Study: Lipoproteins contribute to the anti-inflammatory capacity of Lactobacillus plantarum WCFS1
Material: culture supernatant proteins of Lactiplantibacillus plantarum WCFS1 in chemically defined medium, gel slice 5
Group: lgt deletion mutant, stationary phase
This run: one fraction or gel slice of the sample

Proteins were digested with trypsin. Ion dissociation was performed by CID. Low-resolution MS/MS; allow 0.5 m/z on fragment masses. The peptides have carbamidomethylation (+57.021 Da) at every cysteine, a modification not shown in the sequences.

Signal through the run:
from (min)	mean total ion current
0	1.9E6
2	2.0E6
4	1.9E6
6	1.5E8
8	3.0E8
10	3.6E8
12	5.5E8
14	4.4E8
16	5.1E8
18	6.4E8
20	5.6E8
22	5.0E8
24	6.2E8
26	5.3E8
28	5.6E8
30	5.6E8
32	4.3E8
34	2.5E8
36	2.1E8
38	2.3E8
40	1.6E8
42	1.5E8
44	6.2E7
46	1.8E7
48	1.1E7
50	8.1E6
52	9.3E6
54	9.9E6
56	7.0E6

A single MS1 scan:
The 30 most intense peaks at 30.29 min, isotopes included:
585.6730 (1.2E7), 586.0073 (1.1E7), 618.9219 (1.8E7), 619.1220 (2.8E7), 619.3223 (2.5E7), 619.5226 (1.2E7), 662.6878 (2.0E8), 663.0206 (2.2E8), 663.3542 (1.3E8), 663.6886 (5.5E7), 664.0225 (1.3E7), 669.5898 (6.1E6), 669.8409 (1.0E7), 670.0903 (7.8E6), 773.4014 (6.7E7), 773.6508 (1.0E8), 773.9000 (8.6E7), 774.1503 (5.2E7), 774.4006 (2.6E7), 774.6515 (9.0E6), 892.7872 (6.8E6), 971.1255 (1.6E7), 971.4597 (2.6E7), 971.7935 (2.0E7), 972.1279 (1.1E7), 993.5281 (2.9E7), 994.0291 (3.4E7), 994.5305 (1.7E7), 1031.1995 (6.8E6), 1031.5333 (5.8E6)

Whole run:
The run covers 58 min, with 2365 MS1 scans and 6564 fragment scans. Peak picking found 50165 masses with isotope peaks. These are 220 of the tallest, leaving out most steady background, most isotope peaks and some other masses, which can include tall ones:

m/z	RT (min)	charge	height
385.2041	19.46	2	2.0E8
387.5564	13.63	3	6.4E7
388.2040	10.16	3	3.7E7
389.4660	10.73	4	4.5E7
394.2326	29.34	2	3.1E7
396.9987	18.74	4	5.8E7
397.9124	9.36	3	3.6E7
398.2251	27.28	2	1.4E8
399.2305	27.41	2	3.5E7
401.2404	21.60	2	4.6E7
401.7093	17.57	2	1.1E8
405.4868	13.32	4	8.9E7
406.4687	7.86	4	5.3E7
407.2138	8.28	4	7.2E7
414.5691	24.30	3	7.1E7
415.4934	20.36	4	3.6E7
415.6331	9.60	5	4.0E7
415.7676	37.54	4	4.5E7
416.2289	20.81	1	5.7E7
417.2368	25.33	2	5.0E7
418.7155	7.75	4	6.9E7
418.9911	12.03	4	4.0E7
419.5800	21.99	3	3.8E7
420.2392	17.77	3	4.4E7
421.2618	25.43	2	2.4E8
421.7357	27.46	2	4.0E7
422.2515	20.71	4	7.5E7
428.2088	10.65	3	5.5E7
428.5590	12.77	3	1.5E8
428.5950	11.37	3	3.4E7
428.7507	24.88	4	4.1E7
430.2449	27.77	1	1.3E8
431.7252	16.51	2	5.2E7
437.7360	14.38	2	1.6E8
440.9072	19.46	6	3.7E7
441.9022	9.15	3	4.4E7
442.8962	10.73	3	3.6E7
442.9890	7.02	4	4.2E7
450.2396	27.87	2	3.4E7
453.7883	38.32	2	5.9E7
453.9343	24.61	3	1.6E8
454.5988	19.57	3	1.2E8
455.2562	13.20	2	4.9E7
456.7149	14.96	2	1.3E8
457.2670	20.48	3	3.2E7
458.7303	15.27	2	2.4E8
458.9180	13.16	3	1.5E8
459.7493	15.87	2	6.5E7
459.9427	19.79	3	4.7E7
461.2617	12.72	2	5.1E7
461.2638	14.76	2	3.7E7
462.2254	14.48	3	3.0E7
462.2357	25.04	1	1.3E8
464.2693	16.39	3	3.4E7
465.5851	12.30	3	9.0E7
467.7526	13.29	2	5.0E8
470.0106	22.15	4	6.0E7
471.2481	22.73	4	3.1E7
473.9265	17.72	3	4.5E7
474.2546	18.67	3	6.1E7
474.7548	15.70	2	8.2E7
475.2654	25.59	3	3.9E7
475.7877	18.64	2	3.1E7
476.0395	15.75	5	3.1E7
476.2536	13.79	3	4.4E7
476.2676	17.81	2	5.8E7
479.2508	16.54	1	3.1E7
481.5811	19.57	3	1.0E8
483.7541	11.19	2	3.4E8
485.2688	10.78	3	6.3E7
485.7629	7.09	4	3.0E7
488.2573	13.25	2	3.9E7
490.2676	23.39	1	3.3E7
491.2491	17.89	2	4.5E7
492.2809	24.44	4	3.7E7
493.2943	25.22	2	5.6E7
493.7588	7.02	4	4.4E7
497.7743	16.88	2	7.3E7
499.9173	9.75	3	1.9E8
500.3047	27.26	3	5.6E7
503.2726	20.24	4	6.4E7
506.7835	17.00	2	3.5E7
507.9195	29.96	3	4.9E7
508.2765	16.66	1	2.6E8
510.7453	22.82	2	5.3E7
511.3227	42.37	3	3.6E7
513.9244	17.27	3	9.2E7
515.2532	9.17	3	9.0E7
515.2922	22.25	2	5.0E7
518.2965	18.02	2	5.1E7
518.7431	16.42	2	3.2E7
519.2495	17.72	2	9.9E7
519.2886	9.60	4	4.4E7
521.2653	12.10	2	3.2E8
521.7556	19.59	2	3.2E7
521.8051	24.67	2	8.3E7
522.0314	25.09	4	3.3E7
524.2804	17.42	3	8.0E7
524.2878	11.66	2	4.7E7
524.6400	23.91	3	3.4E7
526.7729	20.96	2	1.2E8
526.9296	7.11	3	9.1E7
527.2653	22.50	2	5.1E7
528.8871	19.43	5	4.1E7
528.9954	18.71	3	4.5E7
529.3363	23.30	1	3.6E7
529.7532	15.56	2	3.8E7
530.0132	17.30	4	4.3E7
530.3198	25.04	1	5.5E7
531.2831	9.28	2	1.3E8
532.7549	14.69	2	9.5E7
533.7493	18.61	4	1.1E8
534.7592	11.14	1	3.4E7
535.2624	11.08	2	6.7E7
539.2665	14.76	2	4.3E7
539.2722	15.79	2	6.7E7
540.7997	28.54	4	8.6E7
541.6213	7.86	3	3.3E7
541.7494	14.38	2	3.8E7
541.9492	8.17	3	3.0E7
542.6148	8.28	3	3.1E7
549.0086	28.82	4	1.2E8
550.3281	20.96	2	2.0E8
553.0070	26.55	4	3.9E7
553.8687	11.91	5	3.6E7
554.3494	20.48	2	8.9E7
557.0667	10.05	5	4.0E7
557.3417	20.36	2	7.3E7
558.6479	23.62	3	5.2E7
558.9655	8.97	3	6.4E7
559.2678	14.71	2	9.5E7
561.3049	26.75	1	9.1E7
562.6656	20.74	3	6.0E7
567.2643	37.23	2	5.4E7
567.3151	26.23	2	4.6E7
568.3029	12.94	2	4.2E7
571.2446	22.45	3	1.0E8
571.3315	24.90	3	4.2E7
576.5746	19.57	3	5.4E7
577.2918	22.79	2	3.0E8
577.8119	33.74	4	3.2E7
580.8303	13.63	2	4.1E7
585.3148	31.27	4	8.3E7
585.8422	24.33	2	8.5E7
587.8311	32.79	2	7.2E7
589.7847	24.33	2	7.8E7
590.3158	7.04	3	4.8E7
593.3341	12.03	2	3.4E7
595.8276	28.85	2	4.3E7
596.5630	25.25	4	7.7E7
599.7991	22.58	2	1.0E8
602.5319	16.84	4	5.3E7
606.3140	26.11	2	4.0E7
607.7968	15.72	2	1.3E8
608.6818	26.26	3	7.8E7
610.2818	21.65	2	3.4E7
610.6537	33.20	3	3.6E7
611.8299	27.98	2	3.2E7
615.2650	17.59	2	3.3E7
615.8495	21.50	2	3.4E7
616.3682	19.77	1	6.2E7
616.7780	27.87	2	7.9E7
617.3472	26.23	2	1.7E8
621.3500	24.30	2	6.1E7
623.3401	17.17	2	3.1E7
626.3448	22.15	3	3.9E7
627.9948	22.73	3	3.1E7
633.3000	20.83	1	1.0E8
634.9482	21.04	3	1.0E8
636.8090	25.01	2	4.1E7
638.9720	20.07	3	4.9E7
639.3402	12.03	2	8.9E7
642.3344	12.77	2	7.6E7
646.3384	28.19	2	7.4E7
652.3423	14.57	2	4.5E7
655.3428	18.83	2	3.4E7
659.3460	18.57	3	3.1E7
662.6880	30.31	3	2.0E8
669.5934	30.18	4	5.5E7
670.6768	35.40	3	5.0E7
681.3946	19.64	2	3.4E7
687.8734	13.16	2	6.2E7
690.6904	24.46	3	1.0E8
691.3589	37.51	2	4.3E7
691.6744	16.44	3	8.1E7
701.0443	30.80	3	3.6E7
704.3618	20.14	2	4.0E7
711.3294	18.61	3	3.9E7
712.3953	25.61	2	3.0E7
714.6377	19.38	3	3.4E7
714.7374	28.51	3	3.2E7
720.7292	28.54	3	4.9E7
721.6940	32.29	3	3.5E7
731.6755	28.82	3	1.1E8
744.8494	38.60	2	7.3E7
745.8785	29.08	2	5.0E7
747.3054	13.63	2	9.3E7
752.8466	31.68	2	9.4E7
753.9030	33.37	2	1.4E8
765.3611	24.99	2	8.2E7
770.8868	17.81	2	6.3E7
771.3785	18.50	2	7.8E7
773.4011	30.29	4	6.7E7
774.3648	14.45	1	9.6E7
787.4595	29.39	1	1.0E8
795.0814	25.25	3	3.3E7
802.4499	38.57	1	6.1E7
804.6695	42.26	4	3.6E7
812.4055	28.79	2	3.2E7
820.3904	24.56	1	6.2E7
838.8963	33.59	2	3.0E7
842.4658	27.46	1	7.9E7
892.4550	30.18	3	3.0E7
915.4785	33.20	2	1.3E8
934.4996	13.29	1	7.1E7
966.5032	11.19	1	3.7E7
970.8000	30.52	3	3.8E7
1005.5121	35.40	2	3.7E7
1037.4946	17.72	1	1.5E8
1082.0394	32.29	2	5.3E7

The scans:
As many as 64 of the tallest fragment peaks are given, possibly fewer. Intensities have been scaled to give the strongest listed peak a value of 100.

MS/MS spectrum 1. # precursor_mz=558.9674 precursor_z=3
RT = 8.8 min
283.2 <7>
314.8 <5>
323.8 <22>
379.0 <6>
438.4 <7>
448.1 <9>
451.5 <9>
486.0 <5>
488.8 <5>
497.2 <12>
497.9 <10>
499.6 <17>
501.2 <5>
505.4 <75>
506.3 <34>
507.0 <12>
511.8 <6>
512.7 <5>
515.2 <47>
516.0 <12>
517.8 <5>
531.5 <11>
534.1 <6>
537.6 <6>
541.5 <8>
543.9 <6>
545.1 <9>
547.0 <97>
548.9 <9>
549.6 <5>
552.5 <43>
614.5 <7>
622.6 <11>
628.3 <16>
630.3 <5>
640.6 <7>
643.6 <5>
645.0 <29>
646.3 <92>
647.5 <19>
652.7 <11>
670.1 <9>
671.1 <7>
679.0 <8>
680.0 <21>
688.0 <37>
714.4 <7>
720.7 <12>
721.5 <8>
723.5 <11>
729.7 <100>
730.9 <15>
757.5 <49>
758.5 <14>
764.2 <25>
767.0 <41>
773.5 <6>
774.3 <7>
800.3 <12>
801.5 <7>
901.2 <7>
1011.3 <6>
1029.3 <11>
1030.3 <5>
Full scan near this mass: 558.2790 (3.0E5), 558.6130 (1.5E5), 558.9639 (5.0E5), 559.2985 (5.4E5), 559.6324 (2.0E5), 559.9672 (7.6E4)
Peaks accounted for:
646.3,y6
515.2,b11^2+
767.0,y15^2+
688.0,y13^2+
323.8,y6^2+
647.5,y6 13C
628.3,y6-H2O
800.3,b9
531.5,y10^2+
723.5,y14^2+
1029.3,b11
652.7,y12^2+
448.1,y4
451.5,b10^2+
774.3,y7
438.4,y8^2+
283.2,b4-H2O
1030.3,b11 13C
Peptide: AASAANKSVTQPTATTR - firm, 99%
From: Lipoprotein (lp_1812, F9UPF5)

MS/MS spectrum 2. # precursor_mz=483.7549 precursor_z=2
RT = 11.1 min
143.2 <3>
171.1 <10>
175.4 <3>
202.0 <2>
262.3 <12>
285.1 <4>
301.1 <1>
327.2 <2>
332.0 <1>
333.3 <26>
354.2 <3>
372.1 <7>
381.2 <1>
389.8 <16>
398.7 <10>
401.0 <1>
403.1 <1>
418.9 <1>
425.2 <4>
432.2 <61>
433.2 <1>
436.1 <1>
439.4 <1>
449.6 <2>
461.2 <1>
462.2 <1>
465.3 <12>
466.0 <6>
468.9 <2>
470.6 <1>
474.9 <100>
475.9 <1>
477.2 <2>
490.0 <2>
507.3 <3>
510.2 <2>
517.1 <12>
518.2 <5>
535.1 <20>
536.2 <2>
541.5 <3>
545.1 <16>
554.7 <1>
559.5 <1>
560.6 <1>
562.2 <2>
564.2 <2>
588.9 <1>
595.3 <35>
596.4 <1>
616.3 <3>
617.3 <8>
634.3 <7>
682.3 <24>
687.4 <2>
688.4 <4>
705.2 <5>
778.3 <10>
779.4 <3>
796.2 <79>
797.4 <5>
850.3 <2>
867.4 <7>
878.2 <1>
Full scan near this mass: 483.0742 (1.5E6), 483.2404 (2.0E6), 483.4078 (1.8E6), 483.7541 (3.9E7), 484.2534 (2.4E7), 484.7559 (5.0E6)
Peaks accounted for:
474.9,precursor-H2O^2+
796.2,y7
432.2,y4
595.3,y5
333.3,y3
682.3,y6
389.8,y7-H2O^2+
517.1,b5-H2O
262.3,y2
171.1,b2
398.7,y7^2+
778.3,y7-H2O
617.3,b6-NH3
867.4,y8
372.1,b4
634.3,b6
705.2,b7
797.4,y7 13C
285.1,b3
688.4,b7-NH3
425.2,y8-H2O^2+
143.2,a2
507.3,a5
779.4,y7-H2O 13C
616.3,b6-H2O
354.2,b4-H2O
687.4,b7-H2O
596.4,y5 13C
433.2,y4 13C
Peptide: VANSYVASR - firm, 99%
From: Putative cell wall hydrolase LytN (LPJSA22_03333, A0A1E3KPR1)

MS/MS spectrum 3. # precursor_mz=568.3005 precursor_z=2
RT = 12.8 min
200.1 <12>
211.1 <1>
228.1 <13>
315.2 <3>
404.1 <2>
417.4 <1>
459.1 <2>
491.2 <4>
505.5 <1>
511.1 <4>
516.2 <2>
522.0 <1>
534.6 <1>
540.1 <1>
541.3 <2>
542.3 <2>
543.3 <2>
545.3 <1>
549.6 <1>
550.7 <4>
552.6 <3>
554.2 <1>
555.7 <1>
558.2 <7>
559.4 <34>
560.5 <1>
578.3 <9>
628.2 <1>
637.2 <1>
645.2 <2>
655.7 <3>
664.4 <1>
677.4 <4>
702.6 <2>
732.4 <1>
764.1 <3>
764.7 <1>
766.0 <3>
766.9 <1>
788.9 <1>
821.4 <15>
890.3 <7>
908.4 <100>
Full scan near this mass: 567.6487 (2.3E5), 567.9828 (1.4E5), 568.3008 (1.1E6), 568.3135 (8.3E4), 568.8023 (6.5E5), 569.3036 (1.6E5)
Peaks accounted for:
908.4,y10
559.4,precursor-H2O^2+
821.4,y9
228.1,b2
200.1,a2
578.3,y6
890.3,b10
558.2,b6
677.4,y7
491.2,y5
315.2,b3
Peptide: NISGSVSSGTVK - firm, 99%
From: Extracellular protein, cell-wall anchored (lp_2145, F9UQ85)

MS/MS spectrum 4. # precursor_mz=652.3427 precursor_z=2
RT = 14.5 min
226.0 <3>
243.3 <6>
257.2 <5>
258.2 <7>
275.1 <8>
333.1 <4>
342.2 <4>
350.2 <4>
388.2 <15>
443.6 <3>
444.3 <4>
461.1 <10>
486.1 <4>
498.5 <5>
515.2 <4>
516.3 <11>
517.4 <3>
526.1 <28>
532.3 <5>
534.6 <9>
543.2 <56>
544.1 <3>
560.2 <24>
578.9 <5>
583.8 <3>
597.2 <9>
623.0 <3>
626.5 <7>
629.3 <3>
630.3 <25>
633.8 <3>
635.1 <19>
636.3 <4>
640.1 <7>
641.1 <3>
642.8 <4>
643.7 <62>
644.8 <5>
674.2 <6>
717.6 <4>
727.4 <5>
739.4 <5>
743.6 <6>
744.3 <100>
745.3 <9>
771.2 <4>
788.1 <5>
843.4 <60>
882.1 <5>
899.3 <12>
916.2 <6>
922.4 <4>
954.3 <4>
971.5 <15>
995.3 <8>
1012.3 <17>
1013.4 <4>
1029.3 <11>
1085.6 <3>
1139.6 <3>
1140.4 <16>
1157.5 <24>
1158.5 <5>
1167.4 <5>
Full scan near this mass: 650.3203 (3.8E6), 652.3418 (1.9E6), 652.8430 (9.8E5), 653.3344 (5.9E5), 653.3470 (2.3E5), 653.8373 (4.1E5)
Peaks accounted for:
744.3,y6
643.7,precursor-H2O^2+
843.4,y7
543.2,y9^2+ or b5-NH3
630.3,y5
560.2,b5
1157.5,b10
1012.3,b9-NH3
1140.4,b10-NH3
388.2,y3
971.5,y8
899.3,b8-NH3
516.3,y4
461.1,b4
745.3,y6 13C
275.1,y2
258.2,y2-NH3
674.2,b6
916.2,b8
1158.5,b10 13C
727.4,y6-NH3
771.2,b7-NH3
1013.4,b9-NH3 13C
333.1,b3
517.4,y4 13C
1085.6,y9
Peptide: FANQVNNQIQK - firm, 99%
From: Extracellular protein (lp_2809, F9URS2)

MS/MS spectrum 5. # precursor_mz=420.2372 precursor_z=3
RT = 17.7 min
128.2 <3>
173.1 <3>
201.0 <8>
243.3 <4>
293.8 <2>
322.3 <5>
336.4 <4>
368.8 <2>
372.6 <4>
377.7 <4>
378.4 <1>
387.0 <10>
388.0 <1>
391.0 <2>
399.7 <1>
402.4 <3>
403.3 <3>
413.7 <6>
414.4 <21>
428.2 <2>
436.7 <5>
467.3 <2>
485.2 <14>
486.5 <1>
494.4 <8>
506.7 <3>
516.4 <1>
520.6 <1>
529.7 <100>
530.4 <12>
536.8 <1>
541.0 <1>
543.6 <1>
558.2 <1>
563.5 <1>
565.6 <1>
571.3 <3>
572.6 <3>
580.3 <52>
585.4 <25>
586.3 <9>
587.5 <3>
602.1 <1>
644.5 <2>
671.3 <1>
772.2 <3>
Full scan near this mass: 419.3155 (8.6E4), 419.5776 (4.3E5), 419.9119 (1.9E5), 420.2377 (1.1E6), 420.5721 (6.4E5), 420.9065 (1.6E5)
Peaks accounted for:
529.7,y10^2+
580.3,y11^2+
414.4,precursor-H2O^3+
485.2,y9-H2O^2+
530.4,y5
387.0,b4
494.4,y9^2+
201.0,b2
173.1,a2
388.0,b4 13C
Peptide: VTADEVNAAIKK - firm, 99%
From: Glyceraldehyde-3-phosphate dehydrogenase (gapB, F9UM10)

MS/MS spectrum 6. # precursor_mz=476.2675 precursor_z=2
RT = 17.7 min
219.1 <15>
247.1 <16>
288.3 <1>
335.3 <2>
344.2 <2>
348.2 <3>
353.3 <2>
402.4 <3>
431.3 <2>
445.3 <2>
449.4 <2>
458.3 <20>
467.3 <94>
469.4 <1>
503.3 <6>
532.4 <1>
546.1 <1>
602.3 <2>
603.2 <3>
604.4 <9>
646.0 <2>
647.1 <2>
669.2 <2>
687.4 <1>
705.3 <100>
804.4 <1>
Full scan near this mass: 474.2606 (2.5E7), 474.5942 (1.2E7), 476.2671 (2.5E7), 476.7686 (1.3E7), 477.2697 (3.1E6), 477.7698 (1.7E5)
Peaks accounted for:
705.3,y6
467.3,precursor-H2O^2+
247.1,b2
219.1,a2
604.4,y5
503.3,y4
402.4,y3
348.2,b3
449.4,b4
344.2,y6-H2O^2+
431.3,b4-H2O
Peptide: FVTTTNIR - firm, 99%
From: Cell wall hydrolase/muramidase (acm2, F9URD9)

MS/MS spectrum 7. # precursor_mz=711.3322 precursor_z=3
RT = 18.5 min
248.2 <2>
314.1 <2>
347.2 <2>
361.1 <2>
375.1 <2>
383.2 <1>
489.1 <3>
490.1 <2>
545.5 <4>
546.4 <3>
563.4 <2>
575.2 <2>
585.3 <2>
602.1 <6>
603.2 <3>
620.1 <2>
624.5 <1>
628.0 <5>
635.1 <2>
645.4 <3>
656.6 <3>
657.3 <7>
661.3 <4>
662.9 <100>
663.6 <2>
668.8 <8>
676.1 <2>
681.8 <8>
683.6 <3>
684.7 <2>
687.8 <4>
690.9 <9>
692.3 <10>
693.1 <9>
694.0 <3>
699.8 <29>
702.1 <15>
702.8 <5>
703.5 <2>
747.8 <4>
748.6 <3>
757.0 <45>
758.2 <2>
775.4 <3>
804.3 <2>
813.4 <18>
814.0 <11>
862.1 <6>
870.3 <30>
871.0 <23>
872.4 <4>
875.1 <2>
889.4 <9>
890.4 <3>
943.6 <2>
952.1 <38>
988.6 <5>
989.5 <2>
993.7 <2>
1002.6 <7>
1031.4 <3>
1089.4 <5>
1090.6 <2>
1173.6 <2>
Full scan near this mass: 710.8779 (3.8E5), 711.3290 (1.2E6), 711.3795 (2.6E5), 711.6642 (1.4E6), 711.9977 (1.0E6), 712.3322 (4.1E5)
Peaks accounted for:
662.9,b17^3+
757.0,y12^2+
952.1,y15^2+
870.3,y14^2+
813.4,y13^2+
692.3,y11^2+
668.8,y16^3+
1002.6,y16^2+
628.0,y10^2+
563.4,y9^2+
620.1,b6
Peptide: AGTYNLEEENYSHGYRTK - firm, 99%
From: Lipoprotein, FMN-binding protein (lp_1070, F9UMN8)

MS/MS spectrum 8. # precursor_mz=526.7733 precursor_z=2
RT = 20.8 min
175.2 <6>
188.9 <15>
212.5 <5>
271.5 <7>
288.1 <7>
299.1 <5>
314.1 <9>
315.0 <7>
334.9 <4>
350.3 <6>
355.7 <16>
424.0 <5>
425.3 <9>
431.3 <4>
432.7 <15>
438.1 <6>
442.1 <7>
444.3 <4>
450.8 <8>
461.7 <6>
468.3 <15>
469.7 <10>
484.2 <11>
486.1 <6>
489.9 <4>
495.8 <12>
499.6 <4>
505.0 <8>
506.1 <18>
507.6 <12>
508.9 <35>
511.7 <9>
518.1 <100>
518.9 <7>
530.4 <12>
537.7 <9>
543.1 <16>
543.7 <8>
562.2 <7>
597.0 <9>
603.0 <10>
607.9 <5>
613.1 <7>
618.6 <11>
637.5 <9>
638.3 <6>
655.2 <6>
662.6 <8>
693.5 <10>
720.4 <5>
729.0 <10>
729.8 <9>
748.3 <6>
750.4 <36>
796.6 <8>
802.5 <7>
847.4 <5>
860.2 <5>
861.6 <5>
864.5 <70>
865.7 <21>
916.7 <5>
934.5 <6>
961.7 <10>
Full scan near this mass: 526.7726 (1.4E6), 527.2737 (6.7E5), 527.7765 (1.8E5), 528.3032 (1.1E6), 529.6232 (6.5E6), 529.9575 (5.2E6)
Peaks accounted for:
518.1,precursor-H2O^2+
864.5,y7
750.4,y6
506.1,b5-NH3
432.7,y7^2+
188.9,b2
530.4,y4
693.5,y5
288.1,y2
748.3,b7-NH3
934.5,y8-NH3
175.2,y1
847.4,y7-NH3
Peptide: TSNGYEIIR - firm, 99%
From: Foldase protein PrsA 1 (prsA1, Q88X05)

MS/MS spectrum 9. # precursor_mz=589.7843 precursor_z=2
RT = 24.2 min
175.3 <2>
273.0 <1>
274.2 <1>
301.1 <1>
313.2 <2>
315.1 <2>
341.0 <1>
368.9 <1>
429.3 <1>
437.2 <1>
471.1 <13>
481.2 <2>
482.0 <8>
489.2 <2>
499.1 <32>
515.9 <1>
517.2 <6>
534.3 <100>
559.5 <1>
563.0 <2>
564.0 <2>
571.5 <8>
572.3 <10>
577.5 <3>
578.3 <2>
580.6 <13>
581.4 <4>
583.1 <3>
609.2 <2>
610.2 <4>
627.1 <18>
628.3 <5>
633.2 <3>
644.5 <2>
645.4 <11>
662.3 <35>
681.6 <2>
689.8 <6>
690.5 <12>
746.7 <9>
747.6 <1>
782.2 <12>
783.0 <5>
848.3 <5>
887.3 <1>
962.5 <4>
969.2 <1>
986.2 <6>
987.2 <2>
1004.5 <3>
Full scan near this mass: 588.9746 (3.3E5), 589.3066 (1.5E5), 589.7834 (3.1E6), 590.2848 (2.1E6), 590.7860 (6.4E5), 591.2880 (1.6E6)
Peaks accounted for:
534.3,y4
662.3,y5
499.1,b4-H2O
627.1,b5-H2O
580.6,precursor-H2O^2+
645.4,y5-NH3 or b5
482.0,y7^2+
848.3,y6
962.5,y7
1004.5,b8
489.2,a4
175.3,y1
437.2,y3
Peptide: ESNWQPYVR - firm, 99%
From: Extracellular transglycosylase, with LysM peptidoglycan binding domain (lp_3014, F9USE1)

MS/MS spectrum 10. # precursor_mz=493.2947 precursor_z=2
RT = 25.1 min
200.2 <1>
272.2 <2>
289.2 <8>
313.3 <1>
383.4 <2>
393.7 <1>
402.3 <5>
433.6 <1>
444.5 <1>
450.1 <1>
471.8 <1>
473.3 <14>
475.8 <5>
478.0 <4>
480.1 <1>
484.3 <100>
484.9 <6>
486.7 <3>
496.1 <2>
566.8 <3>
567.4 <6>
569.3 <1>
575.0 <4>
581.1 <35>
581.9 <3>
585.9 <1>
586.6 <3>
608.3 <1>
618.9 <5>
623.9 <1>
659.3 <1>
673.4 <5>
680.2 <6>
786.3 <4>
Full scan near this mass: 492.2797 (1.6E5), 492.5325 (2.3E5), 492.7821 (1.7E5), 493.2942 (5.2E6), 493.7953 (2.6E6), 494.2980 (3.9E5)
Peaks accounted for:
484.3,precursor-H2O^2+
473.3,y4
289.2,y2
567.4,b6-NH3
402.3,y3
673.4,y6
Peptide: QALSLAINR - firm, 99%
From: Oligopeptide ABC transporter, substrate binding protein (oppA, F9UN51)

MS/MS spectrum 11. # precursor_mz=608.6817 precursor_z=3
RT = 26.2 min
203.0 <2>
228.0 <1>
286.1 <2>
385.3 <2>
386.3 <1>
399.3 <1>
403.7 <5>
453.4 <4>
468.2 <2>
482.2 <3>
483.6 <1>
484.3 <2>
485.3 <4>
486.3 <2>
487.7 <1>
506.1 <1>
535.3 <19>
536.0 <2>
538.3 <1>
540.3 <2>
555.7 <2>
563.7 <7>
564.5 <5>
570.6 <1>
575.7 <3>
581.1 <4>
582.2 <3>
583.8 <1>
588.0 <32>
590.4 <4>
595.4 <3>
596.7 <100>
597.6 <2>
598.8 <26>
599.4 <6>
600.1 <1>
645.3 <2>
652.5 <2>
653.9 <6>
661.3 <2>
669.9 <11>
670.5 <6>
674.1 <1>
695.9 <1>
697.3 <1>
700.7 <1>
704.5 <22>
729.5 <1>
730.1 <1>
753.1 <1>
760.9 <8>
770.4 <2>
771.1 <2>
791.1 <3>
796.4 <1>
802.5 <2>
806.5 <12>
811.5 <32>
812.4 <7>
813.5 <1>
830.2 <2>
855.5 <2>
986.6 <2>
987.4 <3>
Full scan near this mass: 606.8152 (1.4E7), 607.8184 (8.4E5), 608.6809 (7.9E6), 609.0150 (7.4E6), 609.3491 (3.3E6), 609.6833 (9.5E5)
Peaks accounted for:
811.5,y16^2+
704.5,y14^2+
535.3,y16-H2O^3+
806.5,y7
760.9,y15^2+
599.4,b6-H2O
453.4,y8^2+
595.4,y12-H2O^2+
540.3,y10^2+
Peptide: TTTITVGASSVPHAQILK - good, 90%
From: Lipoprotein (lp_2350, F9UQQ2)

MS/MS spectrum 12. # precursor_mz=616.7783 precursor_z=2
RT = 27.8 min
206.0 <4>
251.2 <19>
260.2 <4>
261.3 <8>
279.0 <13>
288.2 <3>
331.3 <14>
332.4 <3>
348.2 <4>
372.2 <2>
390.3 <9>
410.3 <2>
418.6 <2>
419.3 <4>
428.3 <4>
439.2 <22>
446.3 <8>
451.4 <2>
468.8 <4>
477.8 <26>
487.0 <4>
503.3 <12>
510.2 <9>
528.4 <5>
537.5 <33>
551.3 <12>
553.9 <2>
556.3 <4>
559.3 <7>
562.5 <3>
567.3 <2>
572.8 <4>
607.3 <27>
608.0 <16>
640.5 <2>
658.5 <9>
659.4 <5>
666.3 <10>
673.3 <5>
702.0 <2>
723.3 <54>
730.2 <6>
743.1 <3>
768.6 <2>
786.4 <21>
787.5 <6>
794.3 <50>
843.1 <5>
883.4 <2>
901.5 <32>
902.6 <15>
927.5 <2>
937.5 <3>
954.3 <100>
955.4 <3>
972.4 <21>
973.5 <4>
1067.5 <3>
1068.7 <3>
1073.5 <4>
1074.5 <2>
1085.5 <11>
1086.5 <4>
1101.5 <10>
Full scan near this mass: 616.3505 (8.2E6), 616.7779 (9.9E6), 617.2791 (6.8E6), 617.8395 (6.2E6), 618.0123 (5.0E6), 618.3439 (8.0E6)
Peaks accounted for:
954.3,y9
723.3,y7
794.3,y8
477.8,y9^2+
439.2,b3
972.4,b8
251.2,a2
608.0,precursor-H2O^2+
279.0,b2
503.3,y5
551.3,y10^2+
666.3,y6
1101.5,y10
510.2,b4
390.3,y4
730.2,b6
973.5,b8 13C
955.4,y9 13C
567.3,b5
372.2,y4-H2O
Peptide: MFCAGYLEGGK - firm, 99%
From: Serine protease 1 (PRSS1, P00760, Bos taurus), a common contaminant

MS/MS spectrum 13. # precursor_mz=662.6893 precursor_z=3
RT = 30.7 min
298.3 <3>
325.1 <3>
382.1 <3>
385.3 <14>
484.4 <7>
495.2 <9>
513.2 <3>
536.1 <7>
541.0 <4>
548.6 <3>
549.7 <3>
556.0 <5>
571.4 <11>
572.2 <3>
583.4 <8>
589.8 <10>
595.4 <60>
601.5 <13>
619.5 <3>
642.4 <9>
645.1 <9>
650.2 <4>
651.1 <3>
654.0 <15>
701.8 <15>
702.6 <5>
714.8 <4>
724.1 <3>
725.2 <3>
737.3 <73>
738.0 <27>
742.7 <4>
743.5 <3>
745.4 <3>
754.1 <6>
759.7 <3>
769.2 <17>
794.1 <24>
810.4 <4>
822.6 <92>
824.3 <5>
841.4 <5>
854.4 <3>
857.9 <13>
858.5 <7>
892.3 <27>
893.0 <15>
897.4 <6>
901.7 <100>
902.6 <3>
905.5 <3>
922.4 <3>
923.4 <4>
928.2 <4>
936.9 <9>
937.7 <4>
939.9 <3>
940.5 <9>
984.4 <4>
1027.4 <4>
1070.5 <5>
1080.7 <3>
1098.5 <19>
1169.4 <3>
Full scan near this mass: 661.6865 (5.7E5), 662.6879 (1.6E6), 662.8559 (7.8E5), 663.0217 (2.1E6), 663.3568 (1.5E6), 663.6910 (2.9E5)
Peaks accounted for:
901.7,y17^2+
822.6,y15^2+
737.3,y13^2+
595.4,y17-H2O^3+
794.1,y14^2+
701.8,y12^2+
601.5,y17^3+
857.9,y16^2+
571.4,y10^2+
645.1,y11^2+
936.9,y18^2+
495.2,b6-H2O
536.1,y9^2+
1070.5,y9
745.4,y6
513.2,b6
382.1,b5-H2O
Peptide: IASAGIANFAPLDEQNAKR - firm, 99%
From: Adherence protein, chitin-binding domain (lp_1697, F9UP60)

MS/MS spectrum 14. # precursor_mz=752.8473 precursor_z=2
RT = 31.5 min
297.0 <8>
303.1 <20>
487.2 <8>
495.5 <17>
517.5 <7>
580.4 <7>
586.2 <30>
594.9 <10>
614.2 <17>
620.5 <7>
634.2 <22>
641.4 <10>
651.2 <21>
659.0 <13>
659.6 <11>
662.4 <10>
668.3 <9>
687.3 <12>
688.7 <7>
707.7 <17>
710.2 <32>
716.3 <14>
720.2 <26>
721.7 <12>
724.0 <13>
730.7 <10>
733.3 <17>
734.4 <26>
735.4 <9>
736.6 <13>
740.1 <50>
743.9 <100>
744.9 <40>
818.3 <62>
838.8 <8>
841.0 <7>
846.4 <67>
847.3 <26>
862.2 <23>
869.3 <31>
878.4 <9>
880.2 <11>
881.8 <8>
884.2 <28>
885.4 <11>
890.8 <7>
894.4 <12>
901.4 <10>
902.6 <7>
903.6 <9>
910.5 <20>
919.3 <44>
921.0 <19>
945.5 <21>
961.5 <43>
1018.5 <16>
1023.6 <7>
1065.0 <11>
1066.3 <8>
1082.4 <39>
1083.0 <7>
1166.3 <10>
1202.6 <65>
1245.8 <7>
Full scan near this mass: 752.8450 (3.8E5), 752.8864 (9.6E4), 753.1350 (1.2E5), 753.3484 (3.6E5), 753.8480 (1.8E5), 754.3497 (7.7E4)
Peaks accounted for:
743.9,precursor-H2O^2+
1202.6,b11
818.3,y7
919.3,y8
1082.4,y9
586.2,b5
634.2,y5
303.1,y2
1018.5,b9
659.0,y11^2+
687.3,b6
901.4,y8-H2O
487.2,y4
Peptide: STAYYTPSFAIHM[Oxidation] - firm, 98%
From: Extracellular protein,gamma-D-glutamate-meso-diaminopimelate muropeptidase (lp_3421, F9UUA0)

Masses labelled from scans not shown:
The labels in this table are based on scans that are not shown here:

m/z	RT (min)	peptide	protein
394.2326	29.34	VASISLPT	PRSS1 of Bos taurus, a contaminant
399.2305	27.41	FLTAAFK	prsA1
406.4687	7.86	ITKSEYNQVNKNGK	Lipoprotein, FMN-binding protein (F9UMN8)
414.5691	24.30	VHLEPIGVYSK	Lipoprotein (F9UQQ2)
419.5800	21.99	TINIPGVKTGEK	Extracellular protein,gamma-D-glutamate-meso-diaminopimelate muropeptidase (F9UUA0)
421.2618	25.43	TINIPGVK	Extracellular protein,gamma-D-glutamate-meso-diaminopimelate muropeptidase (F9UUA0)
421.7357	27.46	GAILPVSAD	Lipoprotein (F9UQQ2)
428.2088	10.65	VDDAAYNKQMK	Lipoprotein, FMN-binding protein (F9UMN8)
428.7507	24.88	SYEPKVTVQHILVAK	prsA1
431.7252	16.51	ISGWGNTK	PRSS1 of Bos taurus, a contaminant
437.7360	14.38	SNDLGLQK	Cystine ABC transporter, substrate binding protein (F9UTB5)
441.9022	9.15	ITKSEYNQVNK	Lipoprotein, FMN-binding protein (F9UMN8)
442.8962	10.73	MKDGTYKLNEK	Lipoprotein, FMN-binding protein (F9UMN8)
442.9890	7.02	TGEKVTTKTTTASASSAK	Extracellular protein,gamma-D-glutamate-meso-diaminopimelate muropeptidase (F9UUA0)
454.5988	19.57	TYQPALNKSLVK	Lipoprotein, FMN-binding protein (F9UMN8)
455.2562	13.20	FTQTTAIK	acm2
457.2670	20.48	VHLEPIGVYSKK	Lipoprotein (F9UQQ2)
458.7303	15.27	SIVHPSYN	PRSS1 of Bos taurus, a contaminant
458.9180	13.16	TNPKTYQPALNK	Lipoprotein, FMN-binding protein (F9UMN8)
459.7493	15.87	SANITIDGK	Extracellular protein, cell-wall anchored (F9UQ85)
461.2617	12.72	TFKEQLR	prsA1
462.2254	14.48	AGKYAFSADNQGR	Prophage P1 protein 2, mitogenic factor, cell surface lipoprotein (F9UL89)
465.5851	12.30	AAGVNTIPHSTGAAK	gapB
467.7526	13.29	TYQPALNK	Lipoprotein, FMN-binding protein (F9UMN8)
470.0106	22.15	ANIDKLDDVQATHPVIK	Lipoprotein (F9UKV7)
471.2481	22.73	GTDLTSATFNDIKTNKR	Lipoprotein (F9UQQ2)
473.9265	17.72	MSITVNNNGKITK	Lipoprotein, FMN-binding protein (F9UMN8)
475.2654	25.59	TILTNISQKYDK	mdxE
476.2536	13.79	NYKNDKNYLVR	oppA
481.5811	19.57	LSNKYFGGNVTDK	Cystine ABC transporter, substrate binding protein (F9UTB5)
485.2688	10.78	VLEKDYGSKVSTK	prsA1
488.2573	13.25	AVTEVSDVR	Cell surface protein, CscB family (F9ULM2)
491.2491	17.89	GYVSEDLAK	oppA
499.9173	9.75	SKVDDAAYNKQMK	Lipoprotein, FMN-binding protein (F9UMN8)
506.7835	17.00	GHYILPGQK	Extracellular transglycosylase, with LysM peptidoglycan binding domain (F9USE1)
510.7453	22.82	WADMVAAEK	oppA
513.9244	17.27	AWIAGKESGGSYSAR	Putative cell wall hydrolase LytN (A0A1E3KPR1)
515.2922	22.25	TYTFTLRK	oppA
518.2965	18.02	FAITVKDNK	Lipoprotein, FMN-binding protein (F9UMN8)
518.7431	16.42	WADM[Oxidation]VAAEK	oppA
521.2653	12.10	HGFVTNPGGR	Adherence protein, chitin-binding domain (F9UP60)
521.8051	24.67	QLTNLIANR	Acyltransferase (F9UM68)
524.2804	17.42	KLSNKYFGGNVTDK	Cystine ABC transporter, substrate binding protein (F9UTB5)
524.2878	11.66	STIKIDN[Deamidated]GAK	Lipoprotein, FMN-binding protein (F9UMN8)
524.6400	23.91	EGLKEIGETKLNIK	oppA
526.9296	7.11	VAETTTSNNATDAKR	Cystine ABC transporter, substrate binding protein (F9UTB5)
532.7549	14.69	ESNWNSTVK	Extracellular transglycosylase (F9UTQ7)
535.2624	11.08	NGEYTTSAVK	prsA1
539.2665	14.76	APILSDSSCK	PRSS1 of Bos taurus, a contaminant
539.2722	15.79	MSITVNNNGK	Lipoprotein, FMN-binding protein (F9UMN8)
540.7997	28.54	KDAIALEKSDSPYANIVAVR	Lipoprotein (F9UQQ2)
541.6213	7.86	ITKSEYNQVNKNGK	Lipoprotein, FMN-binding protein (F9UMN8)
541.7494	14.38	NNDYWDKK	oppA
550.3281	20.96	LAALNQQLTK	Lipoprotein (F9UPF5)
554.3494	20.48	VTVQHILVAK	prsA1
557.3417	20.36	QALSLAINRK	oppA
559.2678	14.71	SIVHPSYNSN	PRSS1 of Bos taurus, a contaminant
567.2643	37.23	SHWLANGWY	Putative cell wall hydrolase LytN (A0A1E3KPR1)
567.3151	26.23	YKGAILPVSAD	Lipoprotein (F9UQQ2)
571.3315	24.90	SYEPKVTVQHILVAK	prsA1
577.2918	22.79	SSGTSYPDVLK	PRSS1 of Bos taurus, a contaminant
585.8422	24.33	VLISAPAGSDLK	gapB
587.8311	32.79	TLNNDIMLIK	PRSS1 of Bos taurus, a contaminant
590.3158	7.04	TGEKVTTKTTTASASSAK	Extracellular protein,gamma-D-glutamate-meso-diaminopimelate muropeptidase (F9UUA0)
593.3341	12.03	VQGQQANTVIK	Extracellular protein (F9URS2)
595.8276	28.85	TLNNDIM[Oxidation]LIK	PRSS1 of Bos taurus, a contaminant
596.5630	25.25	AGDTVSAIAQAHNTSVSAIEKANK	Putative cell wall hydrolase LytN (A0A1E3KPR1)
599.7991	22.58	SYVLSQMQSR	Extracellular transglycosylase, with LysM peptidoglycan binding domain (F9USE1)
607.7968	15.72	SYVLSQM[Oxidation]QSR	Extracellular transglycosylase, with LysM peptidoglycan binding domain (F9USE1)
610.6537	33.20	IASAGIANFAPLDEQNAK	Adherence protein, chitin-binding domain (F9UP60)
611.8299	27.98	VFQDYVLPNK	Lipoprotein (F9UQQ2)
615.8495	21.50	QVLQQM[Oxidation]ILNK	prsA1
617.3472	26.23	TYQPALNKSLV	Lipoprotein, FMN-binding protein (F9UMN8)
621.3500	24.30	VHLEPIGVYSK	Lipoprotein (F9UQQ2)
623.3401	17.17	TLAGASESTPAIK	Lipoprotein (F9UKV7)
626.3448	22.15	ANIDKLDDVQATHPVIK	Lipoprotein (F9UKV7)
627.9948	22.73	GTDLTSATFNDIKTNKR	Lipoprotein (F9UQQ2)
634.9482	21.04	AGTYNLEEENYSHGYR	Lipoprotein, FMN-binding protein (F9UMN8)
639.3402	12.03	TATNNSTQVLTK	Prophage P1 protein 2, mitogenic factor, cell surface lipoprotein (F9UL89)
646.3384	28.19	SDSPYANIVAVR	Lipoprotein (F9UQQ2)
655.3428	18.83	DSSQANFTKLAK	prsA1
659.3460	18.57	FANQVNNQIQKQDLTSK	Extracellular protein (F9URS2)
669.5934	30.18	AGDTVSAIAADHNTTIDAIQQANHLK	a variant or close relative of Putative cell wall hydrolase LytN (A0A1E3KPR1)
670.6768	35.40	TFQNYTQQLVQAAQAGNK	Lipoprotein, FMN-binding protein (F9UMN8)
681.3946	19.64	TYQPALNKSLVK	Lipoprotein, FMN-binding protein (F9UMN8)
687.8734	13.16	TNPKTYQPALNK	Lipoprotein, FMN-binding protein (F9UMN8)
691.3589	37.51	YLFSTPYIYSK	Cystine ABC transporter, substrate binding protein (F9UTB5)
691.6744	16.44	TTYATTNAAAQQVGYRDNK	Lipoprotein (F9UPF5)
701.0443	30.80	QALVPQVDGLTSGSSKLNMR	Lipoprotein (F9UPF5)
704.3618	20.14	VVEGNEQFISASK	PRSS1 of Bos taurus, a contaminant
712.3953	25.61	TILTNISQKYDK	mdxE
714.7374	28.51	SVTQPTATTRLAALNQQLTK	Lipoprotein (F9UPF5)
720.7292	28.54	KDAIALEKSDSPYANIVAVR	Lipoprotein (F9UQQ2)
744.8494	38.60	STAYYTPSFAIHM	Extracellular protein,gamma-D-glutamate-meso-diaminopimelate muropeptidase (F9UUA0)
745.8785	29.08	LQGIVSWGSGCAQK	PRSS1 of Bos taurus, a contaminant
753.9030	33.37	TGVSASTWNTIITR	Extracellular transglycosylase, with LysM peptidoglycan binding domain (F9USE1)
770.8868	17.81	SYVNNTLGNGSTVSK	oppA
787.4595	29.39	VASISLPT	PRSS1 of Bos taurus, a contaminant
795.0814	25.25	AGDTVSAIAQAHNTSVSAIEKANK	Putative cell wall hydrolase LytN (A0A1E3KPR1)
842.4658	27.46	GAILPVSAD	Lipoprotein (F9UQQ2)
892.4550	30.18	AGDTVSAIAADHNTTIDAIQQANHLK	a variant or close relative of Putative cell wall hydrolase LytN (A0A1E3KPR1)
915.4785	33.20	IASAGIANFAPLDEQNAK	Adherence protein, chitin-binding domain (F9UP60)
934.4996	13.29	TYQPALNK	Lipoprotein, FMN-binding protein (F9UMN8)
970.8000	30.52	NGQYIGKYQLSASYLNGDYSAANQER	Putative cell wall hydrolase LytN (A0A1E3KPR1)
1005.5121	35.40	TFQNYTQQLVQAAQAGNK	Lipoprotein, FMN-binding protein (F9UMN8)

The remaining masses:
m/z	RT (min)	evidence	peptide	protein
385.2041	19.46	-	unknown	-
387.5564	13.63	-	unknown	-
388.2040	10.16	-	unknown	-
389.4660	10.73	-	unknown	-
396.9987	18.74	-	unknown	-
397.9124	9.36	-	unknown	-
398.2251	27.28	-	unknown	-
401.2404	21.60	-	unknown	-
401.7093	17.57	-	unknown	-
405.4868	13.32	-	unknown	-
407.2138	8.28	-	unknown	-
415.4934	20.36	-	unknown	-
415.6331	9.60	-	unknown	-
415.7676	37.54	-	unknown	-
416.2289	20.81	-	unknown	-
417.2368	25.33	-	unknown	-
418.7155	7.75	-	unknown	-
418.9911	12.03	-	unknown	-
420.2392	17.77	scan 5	VTADEVNAAIKK	gapB
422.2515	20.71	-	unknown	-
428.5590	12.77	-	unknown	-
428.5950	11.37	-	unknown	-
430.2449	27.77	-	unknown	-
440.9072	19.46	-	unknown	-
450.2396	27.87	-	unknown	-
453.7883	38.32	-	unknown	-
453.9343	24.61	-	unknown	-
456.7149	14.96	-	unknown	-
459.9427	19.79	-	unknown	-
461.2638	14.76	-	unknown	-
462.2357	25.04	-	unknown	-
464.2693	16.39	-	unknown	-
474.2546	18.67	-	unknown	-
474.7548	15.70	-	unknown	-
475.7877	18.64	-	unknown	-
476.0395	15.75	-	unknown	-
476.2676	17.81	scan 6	FVTTTNIR	acm2
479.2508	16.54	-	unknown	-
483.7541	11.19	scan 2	VANSYVASR	Putative cell wall hydrolase LytN (A0A1E3KPR1)
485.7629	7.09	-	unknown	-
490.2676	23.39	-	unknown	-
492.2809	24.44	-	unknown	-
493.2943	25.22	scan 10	QALSLAINR	oppA
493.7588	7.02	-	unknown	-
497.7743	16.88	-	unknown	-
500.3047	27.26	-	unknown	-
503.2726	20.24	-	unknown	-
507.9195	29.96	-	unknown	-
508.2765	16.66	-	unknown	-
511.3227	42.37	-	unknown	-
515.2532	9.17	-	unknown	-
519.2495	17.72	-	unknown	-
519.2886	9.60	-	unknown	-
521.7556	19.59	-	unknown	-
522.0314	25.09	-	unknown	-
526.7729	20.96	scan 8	TSNGYEIIR	prsA1
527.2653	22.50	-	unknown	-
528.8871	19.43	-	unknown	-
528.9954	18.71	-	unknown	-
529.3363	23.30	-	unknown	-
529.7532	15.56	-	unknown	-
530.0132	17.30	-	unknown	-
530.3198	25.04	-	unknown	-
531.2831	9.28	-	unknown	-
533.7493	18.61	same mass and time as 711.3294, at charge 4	AGTYNLEEENYSHGYRTK	Lipoprotein, FMN-binding protein (F9UMN8)
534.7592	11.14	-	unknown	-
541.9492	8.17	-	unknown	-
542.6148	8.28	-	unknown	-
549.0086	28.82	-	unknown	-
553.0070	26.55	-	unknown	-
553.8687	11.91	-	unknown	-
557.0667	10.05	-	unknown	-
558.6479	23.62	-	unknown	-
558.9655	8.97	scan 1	AASAANKSVTQPTATTR	Lipoprotein (F9UPF5)
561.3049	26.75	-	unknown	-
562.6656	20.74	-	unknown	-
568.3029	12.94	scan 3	NISGSVSSGTVK	Extracellular protein, cell-wall anchored (F9UQ85)
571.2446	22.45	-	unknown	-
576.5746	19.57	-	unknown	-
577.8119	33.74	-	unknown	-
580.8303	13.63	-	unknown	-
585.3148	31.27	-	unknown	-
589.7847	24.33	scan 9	ESNWQPYVR	Extracellular transglycosylase, with LysM peptidoglycan binding domain (F9USE1)
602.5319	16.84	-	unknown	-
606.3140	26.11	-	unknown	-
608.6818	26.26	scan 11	TTTITVGASSVPHAQILK	Lipoprotein (F9UQQ2)
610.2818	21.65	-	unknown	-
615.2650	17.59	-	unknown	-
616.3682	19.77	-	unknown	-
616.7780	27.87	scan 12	MFCAGYLEGGK	PRSS1 of Bos taurus, a contaminant
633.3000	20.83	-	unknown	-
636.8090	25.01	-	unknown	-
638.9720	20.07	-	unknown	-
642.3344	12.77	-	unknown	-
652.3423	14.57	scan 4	FANQVNNQIQK	Extracellular protein (F9URS2)
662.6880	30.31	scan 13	IASAGIANFAPLDEQNAKR	Adherence protein, chitin-binding domain (F9UP60)
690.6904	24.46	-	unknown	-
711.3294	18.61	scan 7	AGTYNLEEENYSHGYRTK	Lipoprotein, FMN-binding protein (F9UMN8)
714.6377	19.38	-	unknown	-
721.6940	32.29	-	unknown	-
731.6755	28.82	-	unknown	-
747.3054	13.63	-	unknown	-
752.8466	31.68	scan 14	STAYYTPSFAIHM[Oxidation]	Extracellular protein,gamma-D-glutamate-meso-diaminopimelate muropeptidase (F9UUA0)
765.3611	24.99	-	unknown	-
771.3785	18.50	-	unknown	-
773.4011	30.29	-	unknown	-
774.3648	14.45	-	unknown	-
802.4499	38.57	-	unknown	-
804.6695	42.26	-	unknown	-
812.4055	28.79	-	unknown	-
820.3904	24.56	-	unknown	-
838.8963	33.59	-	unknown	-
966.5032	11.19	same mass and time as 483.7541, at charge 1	VANSYVASR	Putative cell wall hydrolase LytN (A0A1E3KPR1)
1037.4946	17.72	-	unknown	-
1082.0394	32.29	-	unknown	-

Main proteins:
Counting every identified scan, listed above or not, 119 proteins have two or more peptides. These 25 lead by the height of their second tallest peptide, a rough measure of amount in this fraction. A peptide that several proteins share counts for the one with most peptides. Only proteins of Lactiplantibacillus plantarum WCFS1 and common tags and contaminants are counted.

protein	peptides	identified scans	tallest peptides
Serine protease 1 (PRSS1, P00760, Bos taurus), a common contaminant	27	41	3.0E8 2.4E8 9.5E7
Adherence protein, chitin-binding domain (lp_1697, F9UP60)	21	35	3.2E8 2.0E8 3.6E7
Lipoprotein, FMN-binding protein (lp_1070, F9UMN8)	70	143	5.0E8 1.9E8 1.7E8
Extracellular transglycosylase, with LysM peptidoglycan binding domain (lp_3014, F9USE1)	10	19	1.4E8 1.3E8 7.8E7
Cystine ABC transporter, substrate binding protein (lp_3209, F9UTB5)	44	74	1.6E8 1.0E8 9.1E7
Extracellular protein,gamma-D-glutamate-meso-diaminopimelate muropeptidase (lp_3421, F9UUA0)	16	28	2.4E8 9.4E7 4.8E7
Putative cell wall hydrolase LytN (LPJSA22_03333, A0A1E3KPR1)	12	39	3.4E8 9.2E7 5.4E7
Foldase protein PrsA 1 (prsA1, Q88X05)	49	92	1.2E8 8.9E7 6.7E7
Glyceraldehyde-3-phosphate dehydrogenase (gapB, F9UM10)	28	43	9.0E7 8.5E7 4.4E7
Lipoprotein (lp_1812, F9UPF5)	22	45	2.0E8 8.1E7 6.4E7
Lipoprotein (lp_2350, F9UQQ2)	38	60	7.8E7 7.4E7 7.1E7
Oligopeptide ABC transporter, substrate binding protein (oppA, F9UN51)	86	147	7.3E7 6.3E7 5.6E7
Cell wall hydrolase/muramidase (acm2, F9URD9)	18	28	5.8E7 4.9E7 3.0E7
Extracellular protein, cell-wall anchored (lp_2145, F9UQ85)	14	24	6.5E7 4.2E7 6.8E6
Extracellular protein (lp_2809, F9URS2)	14	25	4.5E7 3.4E7 3.1E7
Lipoprotein (lp_0473, F9UKV7)	25	39	3.9E7 3.1E7 2.1E7
Prophage P1 protein 2, mitogenic factor, cell surface lipoprotein (lp_0625, F9UL89)	31	47	8.9E7 3.0E7 2.4E7
Cystathionine ABC transporter, substrate binding protein (lp_3214, F9UTB8)	19	25	2.5E7 1.9E7 1.3E7
Acyltransferase (lp_0856, F9UM68)	10	15	8.3E7 1.9E7 4.5E6
FAD:protein FMN transferase (apbE1, F9UMN9)	28	41	2.0E7 1.7E7 1.2E7
Maltodextrin-binding protein (mdxE, F9USY7)	26	36	3.0E7 1.4E7 9.8E6
Extracellular transglycosylase (lp_0302, F9UTQ7)	2	4	9.5E7 1.4E7
Foldase protein PrsA 2 (prsA2, Q88T16)	20	29	1.0E7 9.3E6 7.2E6
Iron chelatin ABC transporter, substrate binding protein (fecB, F9UNL3)	22	25	1.2E7 8.7E6 7.8E6
Extracellular zinc metalloproteinase, M10 family (zmp2, F9UL67)	7	9	6.8E6 6.7E6 1.2E6